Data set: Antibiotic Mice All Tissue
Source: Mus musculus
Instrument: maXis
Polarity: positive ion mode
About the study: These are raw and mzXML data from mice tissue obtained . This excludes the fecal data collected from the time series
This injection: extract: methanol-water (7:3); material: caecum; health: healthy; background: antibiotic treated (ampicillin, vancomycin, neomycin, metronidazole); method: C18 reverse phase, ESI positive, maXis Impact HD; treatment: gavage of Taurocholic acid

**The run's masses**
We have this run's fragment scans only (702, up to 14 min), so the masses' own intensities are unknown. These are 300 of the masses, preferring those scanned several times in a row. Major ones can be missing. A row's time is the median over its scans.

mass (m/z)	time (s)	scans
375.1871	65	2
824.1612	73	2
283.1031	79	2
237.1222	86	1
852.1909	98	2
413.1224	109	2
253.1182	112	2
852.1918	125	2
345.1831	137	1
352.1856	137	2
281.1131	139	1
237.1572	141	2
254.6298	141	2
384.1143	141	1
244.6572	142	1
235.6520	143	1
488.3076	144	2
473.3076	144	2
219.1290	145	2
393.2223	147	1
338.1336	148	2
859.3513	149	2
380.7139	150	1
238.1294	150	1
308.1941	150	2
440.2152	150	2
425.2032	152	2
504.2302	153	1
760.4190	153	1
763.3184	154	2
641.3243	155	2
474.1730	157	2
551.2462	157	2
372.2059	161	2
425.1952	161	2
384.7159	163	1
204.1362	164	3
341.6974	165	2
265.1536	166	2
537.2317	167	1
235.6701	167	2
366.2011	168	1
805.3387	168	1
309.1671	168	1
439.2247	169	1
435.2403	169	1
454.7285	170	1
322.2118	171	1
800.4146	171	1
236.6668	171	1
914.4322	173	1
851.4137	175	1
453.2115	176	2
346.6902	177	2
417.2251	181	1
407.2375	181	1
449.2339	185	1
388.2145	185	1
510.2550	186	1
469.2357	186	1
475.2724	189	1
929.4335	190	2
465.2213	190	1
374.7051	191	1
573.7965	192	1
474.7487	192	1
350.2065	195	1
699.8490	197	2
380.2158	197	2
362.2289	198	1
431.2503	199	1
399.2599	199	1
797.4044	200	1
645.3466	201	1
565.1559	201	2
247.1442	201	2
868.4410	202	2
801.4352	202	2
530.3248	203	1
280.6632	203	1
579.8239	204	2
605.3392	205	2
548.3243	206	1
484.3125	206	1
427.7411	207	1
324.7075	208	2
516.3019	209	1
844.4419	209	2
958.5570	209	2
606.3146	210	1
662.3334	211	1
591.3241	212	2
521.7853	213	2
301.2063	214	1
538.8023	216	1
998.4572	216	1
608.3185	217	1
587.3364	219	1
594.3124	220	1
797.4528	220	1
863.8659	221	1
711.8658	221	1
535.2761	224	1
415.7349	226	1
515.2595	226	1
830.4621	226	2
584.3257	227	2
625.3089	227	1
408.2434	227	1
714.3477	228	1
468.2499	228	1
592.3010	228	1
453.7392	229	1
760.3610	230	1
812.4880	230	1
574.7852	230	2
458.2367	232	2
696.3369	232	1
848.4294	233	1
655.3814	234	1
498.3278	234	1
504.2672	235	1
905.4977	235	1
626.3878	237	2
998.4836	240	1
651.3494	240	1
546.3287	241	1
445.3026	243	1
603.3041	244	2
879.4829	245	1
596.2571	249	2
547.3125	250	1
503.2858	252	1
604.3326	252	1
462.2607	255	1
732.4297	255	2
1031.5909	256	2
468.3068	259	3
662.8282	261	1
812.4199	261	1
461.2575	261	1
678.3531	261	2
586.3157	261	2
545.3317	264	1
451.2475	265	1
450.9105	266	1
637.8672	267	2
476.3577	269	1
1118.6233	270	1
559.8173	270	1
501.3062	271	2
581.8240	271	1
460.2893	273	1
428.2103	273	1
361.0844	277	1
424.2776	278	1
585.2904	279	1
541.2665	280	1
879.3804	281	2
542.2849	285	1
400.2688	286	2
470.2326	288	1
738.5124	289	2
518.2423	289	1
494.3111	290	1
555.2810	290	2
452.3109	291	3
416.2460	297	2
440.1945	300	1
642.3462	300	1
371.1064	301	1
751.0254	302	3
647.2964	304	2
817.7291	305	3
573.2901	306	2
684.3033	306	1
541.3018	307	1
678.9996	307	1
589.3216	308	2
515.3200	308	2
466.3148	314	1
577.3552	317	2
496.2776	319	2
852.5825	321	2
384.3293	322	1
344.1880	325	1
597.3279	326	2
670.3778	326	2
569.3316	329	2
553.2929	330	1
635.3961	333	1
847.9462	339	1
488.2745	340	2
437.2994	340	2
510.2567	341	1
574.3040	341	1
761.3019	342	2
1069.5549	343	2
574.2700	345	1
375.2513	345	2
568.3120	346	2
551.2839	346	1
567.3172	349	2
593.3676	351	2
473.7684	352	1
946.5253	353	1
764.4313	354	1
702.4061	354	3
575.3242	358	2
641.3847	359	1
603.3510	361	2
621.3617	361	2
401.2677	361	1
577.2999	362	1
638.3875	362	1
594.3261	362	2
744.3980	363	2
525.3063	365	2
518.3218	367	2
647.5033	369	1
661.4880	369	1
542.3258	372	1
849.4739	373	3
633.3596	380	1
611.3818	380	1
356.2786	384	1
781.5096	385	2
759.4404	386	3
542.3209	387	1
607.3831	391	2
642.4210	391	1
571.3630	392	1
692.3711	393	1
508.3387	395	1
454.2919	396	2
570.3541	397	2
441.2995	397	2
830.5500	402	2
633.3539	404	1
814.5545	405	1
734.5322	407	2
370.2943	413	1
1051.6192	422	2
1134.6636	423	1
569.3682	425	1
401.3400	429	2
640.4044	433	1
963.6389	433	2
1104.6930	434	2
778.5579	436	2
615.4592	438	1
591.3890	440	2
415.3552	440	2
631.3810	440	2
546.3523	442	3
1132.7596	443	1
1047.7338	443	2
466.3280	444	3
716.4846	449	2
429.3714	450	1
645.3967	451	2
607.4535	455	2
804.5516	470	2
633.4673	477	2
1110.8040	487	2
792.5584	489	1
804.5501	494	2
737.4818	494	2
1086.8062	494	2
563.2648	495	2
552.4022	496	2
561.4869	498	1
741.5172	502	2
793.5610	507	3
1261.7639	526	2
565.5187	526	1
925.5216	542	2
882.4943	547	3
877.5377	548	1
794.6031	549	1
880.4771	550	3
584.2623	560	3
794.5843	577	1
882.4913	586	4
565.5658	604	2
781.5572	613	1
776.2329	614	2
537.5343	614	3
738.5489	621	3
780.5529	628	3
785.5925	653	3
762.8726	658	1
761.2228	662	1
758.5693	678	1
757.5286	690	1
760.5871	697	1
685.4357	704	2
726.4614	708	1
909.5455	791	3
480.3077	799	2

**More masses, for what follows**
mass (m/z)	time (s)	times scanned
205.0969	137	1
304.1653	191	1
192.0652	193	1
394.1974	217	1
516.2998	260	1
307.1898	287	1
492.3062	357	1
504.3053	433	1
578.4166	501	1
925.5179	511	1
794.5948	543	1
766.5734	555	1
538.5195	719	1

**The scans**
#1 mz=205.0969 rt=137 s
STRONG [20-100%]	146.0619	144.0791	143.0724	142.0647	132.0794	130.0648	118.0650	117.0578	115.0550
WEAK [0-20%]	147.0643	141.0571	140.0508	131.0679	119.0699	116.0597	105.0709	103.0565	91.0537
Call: [M+H]+, C11H12N2O2, NC(Cc1c[nH]c2ccccc12)C(=O)O, Tryptophan [level 2].
Peak assignments: 91.0537: C7H7+; 105.0709: C8H9+; 115.0550: C9H7+; 117.0578: C8H7N+•; 118.0650: C8H8N+ (*c1c[nH]c2ccccc12); 130.0648: C9H8N+ indolylmethyl (quinolinium); 132.0794: C9H10N+ (*Cc1c[nH]c2ccccc12); 142.0647: C10H8N+; 143.0724: C10H9N+•

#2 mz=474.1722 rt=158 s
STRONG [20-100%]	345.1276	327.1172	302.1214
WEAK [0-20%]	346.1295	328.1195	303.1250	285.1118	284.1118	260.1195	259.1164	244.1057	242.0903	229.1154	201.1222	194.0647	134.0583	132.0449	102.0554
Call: [M+H]+ of C20H23N7O7, probably Folinic acid, Nc1nc(=O)c2c([nH]1)NCC(CNc1ccc(C(=O)NC(CCC(=O)O)C(=O)O)cc1)N2C=O. Likely class: Carboxylic acids and derivatives.
Peak assignments: 132.0449: C8H6NO+; 194.0647: C6H12NO6+
Possible structures for C20H23N7O7 [M+H]+ (probability): Folinic acid, Nc1nc(=O)c2c([nH]1)NCC(CNc1ccc(C(=O)NC(CCC(=O)O)C(=O)O)cc1)N2C=O, p=0.75; CN1C(=O)c2nc(N)nc(=O)n2CC1CNc1ccc(C(=O)NC(CCC(=O)O)C(=O)O)cc1, p=0.05; 10-Formyltetrahydrofolate, Nc1nc2c(c(=O)[nH]1)NC(CN(C=O)c1ccc(C(=O)NC(CCC(=O)O)C(=O)O)cc1)CN2, p=0.03; not listed, p=0.17

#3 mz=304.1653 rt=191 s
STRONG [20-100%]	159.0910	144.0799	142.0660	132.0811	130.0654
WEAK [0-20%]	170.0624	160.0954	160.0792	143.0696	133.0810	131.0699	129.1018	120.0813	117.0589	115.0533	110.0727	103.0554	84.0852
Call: Tentatively tryptophylvaline, CC(C)C(NC(=O)C(N)Cc1c[nH]c2ccccc12)C(=O)O or a related isomer (C16H21N3O3, [M+H]+). Likely class: Carboxylic acids and derivatives.
Peak assignments: 115.0533: C9H7+; 129.1018: C6H13N2O+; 130.0654: C9H8N+; 132.0811: C9H10N+; 142.0660: C10H8N+; 144.0799: C10H10N+; 159.0910: C10H11N2+

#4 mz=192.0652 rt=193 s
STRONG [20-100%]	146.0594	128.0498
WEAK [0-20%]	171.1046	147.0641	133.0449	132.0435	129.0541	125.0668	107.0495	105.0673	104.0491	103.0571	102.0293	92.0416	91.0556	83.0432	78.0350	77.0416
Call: [M+H]+ of C10H9NO3, probably (2-oxo-2,3-dihydro-1H-indol-3-yl)acetic acid, O=C(O)CC1C(O)=Nc2ccccc21. Likely class: Indoles and derivatives.
Peak assignments: 104.0491: C7H6N+; 128.0498: C9H6N+; 132.0435: C8H6NO+ (*C1C(O)=Nc2ccccc21); 146.0594: C9H8NO+
Possible structures for C10H9NO3 [M+H]+ (probability): (2-oxo-2,3-dihydro-1H-indol-3-yl)acetic acid, O=C(O)CC1C(O)=Nc2ccccc21, p=0.85; not listed, p=0.15

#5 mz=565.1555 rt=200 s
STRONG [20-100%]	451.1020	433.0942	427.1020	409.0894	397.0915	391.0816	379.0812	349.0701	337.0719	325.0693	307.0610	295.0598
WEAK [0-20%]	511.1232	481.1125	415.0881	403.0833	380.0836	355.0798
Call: Neutral formula C26H28O14 ([M+H]+); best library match Isoschaftoside, SMILES O=c1cc(-c2ccc(O)cc2)oc2c(C3OC(CO)C(O)C(O)C3O)c(O)c(C3OCC(O)C(O)C3O)c(O)c12. Class: Phenylpropanoids and polyketides > Flavonoids.
Peak assignments: 295.0598: C17H11O5+; 307.0610: C18H11O5+; 325.0693: C18H13O6+; 337.0719: C19H13O6+; 355.0798: C19H15O7+; 397.0915: C21H17O8+; 427.1020: C22H19O9+; 451.1020: C24H19O9+; 481.1125: C25H21O10+; 511.1232: C26H23O11+

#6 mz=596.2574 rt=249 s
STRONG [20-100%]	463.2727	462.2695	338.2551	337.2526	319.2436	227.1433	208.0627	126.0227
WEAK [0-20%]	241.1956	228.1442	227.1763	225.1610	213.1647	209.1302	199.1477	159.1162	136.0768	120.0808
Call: Tentatively 3-Sulfocholyltaurine, CC(CCC(=O)NCCS(=O)(=O)O)C1CCC2C3C(O)CC4CC(OS(=O)(=O)O)CCC4(C)C3CC(O)C12C or a related isomer (C26H45NO10S2, [M+H]+). Likely class: Steroids and steroid derivatives.
Peak assignments: 126.0227: C2H8NO3S+; 159.1162: C12H15+; 199.1477: C15H19+; 208.0627: C7H14NO4S+; 213.1647: C16H21+; 227.1433: C16H19O+; 241.1956: C18H25+
Possible structures for C26H45NO10S2 [M+H]+ (probability): 3-Sulfocholyltaurine, CC(CCC(=O)NCCS(=O)(=O)O)C1CCC2C3C(O)CC4CC(OS(=O)(=O)O)CCC4(C)C3CC(O)C12C, p=0.40; CC(CCC(=O)NCCS(=O)(=O)O)C1CCC2C3C(OS(=O)(=O)O)CC4CC(O)CCC4(C)C3CC(O)C12C, p=0.13; CC(CCC(=O)NCCS(=O)(=O)O)C1CCC2C3C(OS(=O)(=O)O)C(O)C4CC(O)CCC4(C)C3CCC12C, p=0.06; not listed, p=0.41

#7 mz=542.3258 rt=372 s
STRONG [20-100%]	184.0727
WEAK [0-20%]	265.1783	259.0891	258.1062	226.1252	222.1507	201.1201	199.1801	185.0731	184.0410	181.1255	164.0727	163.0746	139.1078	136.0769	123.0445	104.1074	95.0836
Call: lysophosphatidylcholine; LPC 20:5; C28H48NO7P; [M+H]+. The chain is known only by its carbons and double bonds.
Peak assignments: 104.1074: C5H14NO+; 123.0445: C7H7O2+; 163.0746: C10H11O2+; 184.0727: C5H15NO4P+; 265.1783: C16H25O3+

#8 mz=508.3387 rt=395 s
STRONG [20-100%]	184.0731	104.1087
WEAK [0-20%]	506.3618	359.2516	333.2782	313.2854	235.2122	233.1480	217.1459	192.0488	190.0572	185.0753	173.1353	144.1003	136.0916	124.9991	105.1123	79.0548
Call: Tentatively the lipid LPC 17:1 (C25H50NO7P, [M+H]+).
Peak assignments: 79.0548: C6H7+; 124.9991: C2H6O4P+; 184.0731: C5H15NO4P+; 333.2782: C22H37O2+

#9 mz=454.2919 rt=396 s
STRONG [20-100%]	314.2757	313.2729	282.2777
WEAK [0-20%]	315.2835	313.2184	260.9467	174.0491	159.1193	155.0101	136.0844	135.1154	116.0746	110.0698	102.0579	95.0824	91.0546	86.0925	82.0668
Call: lysophosphatidylethanolamine; LPE 16:0; C21H44NO7P; [M+H]+. The spectrum gives chain length, not branching or attachment site.
Peak assignments: 91.0546: C7H7+; 135.1154: C10H15+; 155.0101: C3H8O5P+; 282.2777: C18H36NO+; 313.2729: C19H37O3+

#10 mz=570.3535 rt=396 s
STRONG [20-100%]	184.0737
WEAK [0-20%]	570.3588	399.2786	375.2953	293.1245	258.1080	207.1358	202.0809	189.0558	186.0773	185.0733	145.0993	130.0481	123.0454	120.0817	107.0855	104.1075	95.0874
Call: Level 3: LPC 22:5 | C30H52NO7P | [M+H]+. Double-bond position and branching are not determined.
Peak assignments: 104.1075: C5H14NO+; 184.0737: C5H15NO4P+; 258.1080: C8H21NO6P+

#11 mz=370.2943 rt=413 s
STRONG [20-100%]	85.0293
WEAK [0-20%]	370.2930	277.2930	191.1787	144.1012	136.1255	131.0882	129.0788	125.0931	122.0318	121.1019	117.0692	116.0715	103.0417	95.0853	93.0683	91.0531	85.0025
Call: Likely the lipid CAR 14:1 (C21H40NO4, [M]+).
Peak assignments: 85.0293: C4H5O2+; 91.0531: C7H7+; 95.0853: C7H11+; 116.0715: C5H10NO2+; 117.0692: C9H9+; 121.1019: C9H13+; 144.1012: C7H14NO2+; 191.1787: C14H23+; 370.2930: C21H40NO4+ (precursor)

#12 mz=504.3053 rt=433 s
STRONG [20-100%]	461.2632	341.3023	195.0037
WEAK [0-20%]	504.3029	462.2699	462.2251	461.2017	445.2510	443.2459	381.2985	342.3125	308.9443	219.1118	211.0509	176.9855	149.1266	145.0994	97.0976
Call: Tentative: LPE 18:0 (C23H48NO7P, [M+Na]+).
Peak assignments: 341.3023: C21H41O3+; 381.2985: C21H42NaO4+; 461.2632: C21H43NaO7P+; 504.3029: C23H48NNaO7P+ (precursor)

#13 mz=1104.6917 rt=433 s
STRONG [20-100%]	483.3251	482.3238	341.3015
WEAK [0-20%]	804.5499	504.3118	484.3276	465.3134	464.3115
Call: Tentatively the lipid LPC 20:4 (C28H50NO7P, [2M+NH4]+). Another ion of the same compound would help confirm this.

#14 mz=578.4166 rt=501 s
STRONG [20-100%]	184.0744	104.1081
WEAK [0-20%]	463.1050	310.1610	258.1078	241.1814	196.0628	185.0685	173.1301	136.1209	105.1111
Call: lysophosphatidylcholine; LPC 22:1; C30H60NO7P; [M+H]+.
Peak assignments: 185.0685: C8H11NO4+•; 258.1078: C8H21NO6P+

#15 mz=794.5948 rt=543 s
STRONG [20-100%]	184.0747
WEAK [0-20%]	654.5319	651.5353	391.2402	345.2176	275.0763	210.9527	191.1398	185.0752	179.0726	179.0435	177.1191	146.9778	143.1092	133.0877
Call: Tentatively the lipid PC 34:0;O2 (C42H84NO10P, [M+H]+). A better scan would help confirm this.
Peak assignments: 184.0747: C12H10NO+; 345.2176: C18H34O4P+; 654.5319: C38H72NO7+

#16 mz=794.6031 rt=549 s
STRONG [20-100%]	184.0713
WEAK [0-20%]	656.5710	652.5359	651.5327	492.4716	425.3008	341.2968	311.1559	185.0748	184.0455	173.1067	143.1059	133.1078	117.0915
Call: Level 3: PC O-38:5 | C46H84NO7P | [M+H]+.
Peak assignments: 117.0915: C6H13O2+; 143.1059: C8H15O2+; 656.5710: C39H79NO4P+

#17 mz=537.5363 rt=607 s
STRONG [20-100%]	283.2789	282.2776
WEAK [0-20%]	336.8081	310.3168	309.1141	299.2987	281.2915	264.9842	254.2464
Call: Tentatively N-[2-(hexadecanoylamino)ethyl]hexadecanamide, CCCCCCCCCCCCCCCC(=O)NCCNC(=O)CCCCCCCCCCCCCCC or a related isomer (C34H68N2O2, [M+H]+). A better scan would help confirm this.
Peak assignments: 254.2464: C16H32NO+; 282.2776: C18H36NO+

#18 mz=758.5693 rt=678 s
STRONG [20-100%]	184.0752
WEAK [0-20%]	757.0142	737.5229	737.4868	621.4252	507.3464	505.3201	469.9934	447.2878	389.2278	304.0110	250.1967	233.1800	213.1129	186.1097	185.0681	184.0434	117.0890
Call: Lipid PC 34:2 (C42H80NO8P, [M+H]+); chains and positions are not fixed.
Peak assignments: 184.0752: C12H10NO+; 213.1129: C11H17O4+; 447.2878: C23H44O6P+; 507.3464: C26H52O7P+

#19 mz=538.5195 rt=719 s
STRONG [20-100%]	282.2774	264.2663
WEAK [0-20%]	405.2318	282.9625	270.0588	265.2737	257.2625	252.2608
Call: [M+H]+ of Cer 18:1;O2/16:0, C34H67NO3 (rule-based lipid annotation).
Peak assignments: 264.2663: C18H34N+; 282.2774: C18H36NO+

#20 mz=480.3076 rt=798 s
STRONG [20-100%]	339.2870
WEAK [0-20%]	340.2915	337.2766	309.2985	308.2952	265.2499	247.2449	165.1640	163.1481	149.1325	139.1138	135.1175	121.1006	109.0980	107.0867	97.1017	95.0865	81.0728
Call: Fragments are those of a lysophosphatidylethanolamine. Mass fits LPE 18:1, C23H46NO7P, as [M+H]+. Double-bond position and branching are not determined.
Peak assignments: 95.0865: C7H11+; 97.1017: C7H13+; 121.1006: C9H13+; 135.1175: C10H15+; 149.1325: C11H17+; 163.1481: C12H19+; 165.1640: C12H21+; 308.2952: C20H38NO+; 339.2870: C21H39O3+

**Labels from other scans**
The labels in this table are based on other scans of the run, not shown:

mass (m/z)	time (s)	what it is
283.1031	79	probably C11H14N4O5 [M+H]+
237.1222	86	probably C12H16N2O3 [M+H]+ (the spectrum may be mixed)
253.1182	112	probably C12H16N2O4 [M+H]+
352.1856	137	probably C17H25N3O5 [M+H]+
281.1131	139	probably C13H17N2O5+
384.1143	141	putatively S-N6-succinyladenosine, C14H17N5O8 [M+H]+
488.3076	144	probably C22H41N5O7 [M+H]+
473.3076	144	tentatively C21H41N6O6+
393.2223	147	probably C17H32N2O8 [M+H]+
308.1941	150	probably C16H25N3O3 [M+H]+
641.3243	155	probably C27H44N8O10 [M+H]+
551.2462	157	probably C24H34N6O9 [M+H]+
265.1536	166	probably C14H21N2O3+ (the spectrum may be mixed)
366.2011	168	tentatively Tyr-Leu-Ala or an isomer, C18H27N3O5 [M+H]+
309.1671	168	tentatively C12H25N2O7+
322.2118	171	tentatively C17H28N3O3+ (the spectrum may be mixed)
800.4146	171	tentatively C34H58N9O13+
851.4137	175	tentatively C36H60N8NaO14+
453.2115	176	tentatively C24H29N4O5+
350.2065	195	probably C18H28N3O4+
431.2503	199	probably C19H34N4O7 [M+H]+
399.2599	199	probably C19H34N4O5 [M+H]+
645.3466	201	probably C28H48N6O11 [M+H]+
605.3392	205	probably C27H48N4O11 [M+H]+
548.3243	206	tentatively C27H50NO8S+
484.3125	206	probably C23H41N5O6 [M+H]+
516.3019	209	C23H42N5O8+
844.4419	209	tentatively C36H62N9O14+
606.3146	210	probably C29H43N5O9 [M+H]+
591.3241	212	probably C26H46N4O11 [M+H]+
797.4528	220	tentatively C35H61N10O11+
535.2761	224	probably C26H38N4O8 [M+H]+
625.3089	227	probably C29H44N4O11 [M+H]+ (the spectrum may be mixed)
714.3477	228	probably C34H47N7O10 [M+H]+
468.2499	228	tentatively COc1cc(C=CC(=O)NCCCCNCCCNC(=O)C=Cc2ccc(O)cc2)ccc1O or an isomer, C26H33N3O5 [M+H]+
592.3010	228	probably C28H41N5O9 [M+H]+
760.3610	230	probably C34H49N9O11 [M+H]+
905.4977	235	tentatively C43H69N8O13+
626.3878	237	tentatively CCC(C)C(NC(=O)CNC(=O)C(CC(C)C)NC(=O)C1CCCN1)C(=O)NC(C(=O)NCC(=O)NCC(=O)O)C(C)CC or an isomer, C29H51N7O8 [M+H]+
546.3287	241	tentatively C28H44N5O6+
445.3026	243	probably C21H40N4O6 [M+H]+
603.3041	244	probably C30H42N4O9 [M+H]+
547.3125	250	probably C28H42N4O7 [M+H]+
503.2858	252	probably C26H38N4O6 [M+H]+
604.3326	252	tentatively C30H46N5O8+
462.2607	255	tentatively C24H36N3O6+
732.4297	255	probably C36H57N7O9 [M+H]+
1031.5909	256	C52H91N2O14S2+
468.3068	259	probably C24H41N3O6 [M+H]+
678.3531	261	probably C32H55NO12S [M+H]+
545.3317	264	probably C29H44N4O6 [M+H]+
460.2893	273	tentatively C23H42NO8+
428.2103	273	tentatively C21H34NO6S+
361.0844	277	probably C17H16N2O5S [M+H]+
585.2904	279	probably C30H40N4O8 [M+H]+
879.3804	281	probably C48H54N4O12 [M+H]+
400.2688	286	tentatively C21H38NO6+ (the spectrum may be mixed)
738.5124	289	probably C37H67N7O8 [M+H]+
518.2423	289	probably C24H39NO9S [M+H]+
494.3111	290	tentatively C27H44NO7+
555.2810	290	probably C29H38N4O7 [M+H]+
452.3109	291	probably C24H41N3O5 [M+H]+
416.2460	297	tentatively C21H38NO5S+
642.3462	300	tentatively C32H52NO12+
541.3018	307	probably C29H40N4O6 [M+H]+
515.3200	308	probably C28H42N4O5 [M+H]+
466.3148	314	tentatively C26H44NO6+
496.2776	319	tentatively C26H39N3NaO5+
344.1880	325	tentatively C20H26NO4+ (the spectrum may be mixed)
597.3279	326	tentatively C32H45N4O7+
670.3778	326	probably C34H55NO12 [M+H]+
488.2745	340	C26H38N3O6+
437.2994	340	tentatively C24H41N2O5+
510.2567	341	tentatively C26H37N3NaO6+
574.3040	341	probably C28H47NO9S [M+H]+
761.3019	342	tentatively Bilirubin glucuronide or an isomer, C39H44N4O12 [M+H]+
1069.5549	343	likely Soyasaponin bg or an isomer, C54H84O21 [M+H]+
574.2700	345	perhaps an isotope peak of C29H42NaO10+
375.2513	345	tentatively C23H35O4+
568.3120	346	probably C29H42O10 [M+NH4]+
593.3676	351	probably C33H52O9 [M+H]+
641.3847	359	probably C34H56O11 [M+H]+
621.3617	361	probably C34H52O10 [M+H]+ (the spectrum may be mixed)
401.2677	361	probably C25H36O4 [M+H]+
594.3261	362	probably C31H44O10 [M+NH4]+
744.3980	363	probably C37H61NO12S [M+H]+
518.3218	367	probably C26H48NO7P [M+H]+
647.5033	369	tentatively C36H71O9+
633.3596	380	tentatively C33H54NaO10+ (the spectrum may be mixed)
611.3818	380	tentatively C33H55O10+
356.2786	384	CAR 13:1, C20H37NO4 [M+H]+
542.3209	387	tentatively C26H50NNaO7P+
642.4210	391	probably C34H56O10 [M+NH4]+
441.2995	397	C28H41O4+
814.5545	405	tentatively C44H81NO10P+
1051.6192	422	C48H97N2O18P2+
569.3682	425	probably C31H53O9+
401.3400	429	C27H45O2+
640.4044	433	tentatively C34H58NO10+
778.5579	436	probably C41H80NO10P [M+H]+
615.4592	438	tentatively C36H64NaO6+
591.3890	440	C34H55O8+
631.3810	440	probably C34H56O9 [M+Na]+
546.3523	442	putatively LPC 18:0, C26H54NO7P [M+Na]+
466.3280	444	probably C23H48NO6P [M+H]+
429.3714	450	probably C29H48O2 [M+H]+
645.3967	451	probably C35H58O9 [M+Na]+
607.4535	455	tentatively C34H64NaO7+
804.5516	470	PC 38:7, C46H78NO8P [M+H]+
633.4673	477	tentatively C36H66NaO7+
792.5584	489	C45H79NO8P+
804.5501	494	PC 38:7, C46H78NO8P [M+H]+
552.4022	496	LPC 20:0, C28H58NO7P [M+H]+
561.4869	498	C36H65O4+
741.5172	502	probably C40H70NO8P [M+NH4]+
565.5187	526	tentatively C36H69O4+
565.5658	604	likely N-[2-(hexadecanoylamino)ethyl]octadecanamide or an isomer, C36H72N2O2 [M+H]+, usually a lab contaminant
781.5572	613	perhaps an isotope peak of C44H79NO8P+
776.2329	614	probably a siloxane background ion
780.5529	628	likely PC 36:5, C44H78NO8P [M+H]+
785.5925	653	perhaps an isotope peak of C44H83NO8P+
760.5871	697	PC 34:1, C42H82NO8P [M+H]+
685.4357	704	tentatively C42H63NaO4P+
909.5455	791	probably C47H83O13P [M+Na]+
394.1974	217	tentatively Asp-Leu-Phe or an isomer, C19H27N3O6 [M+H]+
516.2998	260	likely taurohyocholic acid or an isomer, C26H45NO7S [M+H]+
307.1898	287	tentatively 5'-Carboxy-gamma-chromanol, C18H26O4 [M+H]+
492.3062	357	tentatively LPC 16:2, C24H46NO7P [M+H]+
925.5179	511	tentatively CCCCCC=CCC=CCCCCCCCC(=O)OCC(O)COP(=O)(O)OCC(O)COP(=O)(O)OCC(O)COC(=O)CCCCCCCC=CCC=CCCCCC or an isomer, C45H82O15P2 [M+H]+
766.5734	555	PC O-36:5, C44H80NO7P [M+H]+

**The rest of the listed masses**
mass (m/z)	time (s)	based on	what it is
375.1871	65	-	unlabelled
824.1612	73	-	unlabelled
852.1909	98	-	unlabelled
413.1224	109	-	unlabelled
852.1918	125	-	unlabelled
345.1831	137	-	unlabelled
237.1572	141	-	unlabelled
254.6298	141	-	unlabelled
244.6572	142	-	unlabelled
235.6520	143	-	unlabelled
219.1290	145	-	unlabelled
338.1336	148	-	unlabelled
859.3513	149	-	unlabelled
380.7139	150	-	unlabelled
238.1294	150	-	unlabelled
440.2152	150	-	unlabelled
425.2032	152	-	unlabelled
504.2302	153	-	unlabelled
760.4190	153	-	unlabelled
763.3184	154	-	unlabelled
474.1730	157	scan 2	likely Folinic acid, C20H23N7O7 [M+H]+
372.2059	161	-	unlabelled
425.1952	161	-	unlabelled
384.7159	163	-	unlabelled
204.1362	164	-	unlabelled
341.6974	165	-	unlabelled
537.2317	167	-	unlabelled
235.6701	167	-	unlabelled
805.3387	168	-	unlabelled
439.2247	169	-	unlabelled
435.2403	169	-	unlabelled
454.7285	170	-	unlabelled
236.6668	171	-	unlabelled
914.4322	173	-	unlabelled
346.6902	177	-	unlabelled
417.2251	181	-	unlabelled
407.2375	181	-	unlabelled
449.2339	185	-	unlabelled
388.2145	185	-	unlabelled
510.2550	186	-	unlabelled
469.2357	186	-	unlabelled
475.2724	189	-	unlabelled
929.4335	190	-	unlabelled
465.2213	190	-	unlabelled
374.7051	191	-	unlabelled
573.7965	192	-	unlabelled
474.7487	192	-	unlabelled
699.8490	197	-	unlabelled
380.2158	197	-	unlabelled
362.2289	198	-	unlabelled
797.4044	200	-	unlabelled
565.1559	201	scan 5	putatively Isoschaftoside, C26H28O14 [M+H]+
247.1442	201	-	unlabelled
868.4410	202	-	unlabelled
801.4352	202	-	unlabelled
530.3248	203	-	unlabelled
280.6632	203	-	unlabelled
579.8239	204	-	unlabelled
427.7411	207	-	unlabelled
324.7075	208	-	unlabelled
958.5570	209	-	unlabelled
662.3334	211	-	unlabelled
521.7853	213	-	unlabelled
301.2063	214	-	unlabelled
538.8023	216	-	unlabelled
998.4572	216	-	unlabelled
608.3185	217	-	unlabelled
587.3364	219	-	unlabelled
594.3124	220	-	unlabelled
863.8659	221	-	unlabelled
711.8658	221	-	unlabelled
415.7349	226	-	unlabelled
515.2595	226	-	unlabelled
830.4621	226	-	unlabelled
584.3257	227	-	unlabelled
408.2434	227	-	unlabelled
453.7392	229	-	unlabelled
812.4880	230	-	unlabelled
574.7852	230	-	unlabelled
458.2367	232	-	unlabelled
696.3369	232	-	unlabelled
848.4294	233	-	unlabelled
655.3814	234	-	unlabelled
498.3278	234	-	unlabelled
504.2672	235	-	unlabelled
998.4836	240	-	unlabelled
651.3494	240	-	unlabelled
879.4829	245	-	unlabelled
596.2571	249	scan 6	tentatively 3-Sulfocholyltaurine or an isomer, C26H45NO10S2 [M+H]+
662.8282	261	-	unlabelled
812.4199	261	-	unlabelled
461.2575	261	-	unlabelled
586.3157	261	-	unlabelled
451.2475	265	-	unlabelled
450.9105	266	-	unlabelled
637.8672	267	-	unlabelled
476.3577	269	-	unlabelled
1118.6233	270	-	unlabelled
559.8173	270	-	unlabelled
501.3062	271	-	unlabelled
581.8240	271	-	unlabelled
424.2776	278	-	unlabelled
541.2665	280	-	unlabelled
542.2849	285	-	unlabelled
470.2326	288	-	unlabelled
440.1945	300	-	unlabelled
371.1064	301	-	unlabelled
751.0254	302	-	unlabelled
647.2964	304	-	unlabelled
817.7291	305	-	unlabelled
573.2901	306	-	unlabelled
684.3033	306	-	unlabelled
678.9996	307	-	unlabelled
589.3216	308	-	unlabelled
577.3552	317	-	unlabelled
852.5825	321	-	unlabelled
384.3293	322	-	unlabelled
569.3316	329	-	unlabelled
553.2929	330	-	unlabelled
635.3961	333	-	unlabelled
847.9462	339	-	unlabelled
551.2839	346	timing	probably [M+H]+ of the molecule that gives 568.3120 (C29H42O10)
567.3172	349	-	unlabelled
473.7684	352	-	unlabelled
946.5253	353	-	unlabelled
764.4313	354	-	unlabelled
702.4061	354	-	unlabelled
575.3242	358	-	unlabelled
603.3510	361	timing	probably [M+H-H2O]+ of the molecule that gives 621.3617 (C34H52O10)
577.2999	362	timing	probably [M+H]+ of the molecule that gives 594.3261 (C31H44O10)
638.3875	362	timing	probably [M+NH4]+ of the molecule that gives 621.3617 (C34H52O10)
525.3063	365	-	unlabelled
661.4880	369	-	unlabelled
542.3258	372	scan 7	LPC 20:5, C28H48NO7P [M+H]+
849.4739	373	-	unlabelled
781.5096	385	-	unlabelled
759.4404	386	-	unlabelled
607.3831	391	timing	probably [M+H-H2O]+ of the molecule that gives 642.4210 (C34H56O10)
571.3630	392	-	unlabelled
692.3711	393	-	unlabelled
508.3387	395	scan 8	tentatively LPC 17:1, C25H50NO7P [M+H]+
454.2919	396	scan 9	LPE 16:0, C21H44NO7P [M+H]+
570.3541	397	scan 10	LPC 22:5, C30H52NO7P [M+H]+
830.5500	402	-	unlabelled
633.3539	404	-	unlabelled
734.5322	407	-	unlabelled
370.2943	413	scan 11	likely CAR 14:1, C21H40NO4 [M]+
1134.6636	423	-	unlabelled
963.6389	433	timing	probably [2M+H]+ of the molecule that gives 504.3053 (tentatively LPE 18:0 or an isomer)
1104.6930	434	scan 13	tentatively LPC 20:4, C28H50NO7P [2M+NH4]+
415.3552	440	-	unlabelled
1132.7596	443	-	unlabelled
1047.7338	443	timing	probably [2M+H]+ of the molecule that gives 546.3523 (putatively LPC 18:0)
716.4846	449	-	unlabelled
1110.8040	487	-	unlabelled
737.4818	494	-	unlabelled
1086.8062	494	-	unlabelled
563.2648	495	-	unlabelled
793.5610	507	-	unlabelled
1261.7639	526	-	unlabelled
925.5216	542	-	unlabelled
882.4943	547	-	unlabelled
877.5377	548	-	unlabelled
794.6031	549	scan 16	PC O-38:5, C46H84NO7P [M+H]+
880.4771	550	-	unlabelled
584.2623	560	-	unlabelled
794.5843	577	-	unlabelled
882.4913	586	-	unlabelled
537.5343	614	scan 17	tentatively N-[2-(hexadecanoylamino)ethyl]hexadecanamide or an isomer, C34H68N2O2 [M+H]+, usually a lab contaminant
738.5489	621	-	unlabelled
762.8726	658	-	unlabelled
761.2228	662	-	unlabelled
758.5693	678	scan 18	PC 34:2, C42H80NO8P [M+H]+
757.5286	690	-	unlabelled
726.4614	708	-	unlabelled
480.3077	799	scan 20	LPE 18:1, C23H46NO7P [M+H]+
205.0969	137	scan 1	putatively Tryptophan, C11H12N2O2 [M+H]+
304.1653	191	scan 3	tentatively tryptophylvaline or an isomer, C16H21N3O3 [M+H]+
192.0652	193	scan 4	likely (2-oxo-2,3-dihydro-1H-indol-3-yl)acetic acid, C10H9NO3 [M+H]+
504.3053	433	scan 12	tentatively LPE 18:0 or an isomer, C23H48NO7P [M+Na]+
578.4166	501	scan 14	LPC 22:1, C30H60NO7P [M+H]+
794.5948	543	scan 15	tentatively PC 34:0;O2, C42H84NO10P [M+H]+
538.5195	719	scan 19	Cer 18:1;O2/16:0, C34H67NO3 [M+H]+

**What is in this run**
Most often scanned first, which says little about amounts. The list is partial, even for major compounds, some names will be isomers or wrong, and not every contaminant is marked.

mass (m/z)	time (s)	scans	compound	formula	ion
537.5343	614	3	tentatively N-[2-(hexadecanoylamino)ethyl]hexadecanamide or an isomer, usually a lab contaminant	C34H68N2O2	[M+H]+
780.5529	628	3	likely PC 36:5	C44H78NO8P	[M+H]+
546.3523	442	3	putatively LPC 18:0	C26H54NO7P	[M+Na]+
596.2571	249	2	tentatively 3-Sulfocholyltaurine or an isomer	C26H45NO10S2	[M+H]+
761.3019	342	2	tentatively Bilirubin glucuronide or an isomer	C39H44N4O12	[M+H]+
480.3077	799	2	LPE 18:1	C23H46NO7P	[M+H]+
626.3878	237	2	tentatively CCC(C)C(NC(=O)CNC(=O)C(CC(C)C)NC(=O)C1CCCN1)C(=O)NC(C(=O)NCC(=O)NCC(=O)O)C(C)CC or an isomer	C29H51N7O8	[M+H]+
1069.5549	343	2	likely Soyasaponin bg or an isomer	C54H84O21	[M+H]+
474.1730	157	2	likely Folinic acid	C20H23N7O7	[M+H]+
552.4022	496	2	LPC 20:0	C28H58NO7P	[M+H]+
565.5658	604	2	likely N-[2-(hexadecanoylamino)ethyl]octadecanamide or an isomer, usually a lab contaminant	C36H72N2O2	[M+H]+
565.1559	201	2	putatively Isoschaftoside	C26H28O14	[M+H]+
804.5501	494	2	PC 38:7	C46H78NO8P	[M+H]+
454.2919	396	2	LPE 16:0	C21H44NO7P	[M+H]+
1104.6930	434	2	tentatively LPC 20:4	C28H50NO7P	[2M+NH4]+
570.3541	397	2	LPC 22:5	C30H52NO7P	[M+H]+
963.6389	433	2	tentatively LPE 18:0 or an isomer	C23H48NO7P	probably [2M+H]+
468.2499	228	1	tentatively COc1cc(C=CC(=O)NCCCCNCCCNC(=O)C=Cc2ccc(O)cc2)ccc1O or an isomer	C26H33N3O5	[M+H]+
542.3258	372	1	LPC 20:5	C28H48NO7P	[M+H]+
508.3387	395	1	tentatively LPC 17:1	C25H50NO7P	[M+H]+
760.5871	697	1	PC 34:1	C42H82NO8P	[M+H]+
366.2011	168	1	tentatively Tyr-Leu-Ala or an isomer	C18H27N3O5	[M+H]+
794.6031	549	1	PC O-38:5	C46H84NO7P	[M+H]+
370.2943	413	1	likely CAR 14:1	C21H40NO4	[M]+
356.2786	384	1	CAR 13:1	C20H37NO4	[M+H]+
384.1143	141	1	putatively S-N6-succinyladenosine	C14H17N5O8	[M+H]+
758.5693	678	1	PC 34:2	C42H80NO8P	[M+H]+
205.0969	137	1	putatively Tryptophan	C11H12N2O2	[M+H]+
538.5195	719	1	Cer 18:1;O2/16:0	C34H67NO3	[M+H]+
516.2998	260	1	likely taurohyocholic acid or an isomer	C26H45NO7S	[M+H]+
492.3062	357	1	tentatively LPC 16:2	C24H46NO7P	[M+H]+
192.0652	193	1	likely (2-oxo-2,3-dihydro-1H-indol-3-yl)acetic acid	C10H9NO3	[M+H]+
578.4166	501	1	LPC 22:1	C30H60NO7P	[M+H]+
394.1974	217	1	tentatively Asp-Leu-Phe or an isomer	C19H27N3O6	[M+H]+
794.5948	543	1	tentatively PC 34:0;O2	C42H84NO10P	[M+H]+
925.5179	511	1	tentatively CCCCCC=CCC=CCCCCCCCC(=O)OCC(O)COP(=O)(O)OCC(O)COP(=O)(O)OCC(O)COC(=O)CCCCCCCC=CCC=CCCCCC or an isomer	C45H82O15P2	[M+H]+
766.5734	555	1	PC O-36:5	C44H80NO7P	[M+H]+
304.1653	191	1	tentatively tryptophylvaline or an isomer	C16H21N3O3	[M+H]+
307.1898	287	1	tentatively 5'-Carboxy-gamma-chromanol	C18H26O4	[M+H]+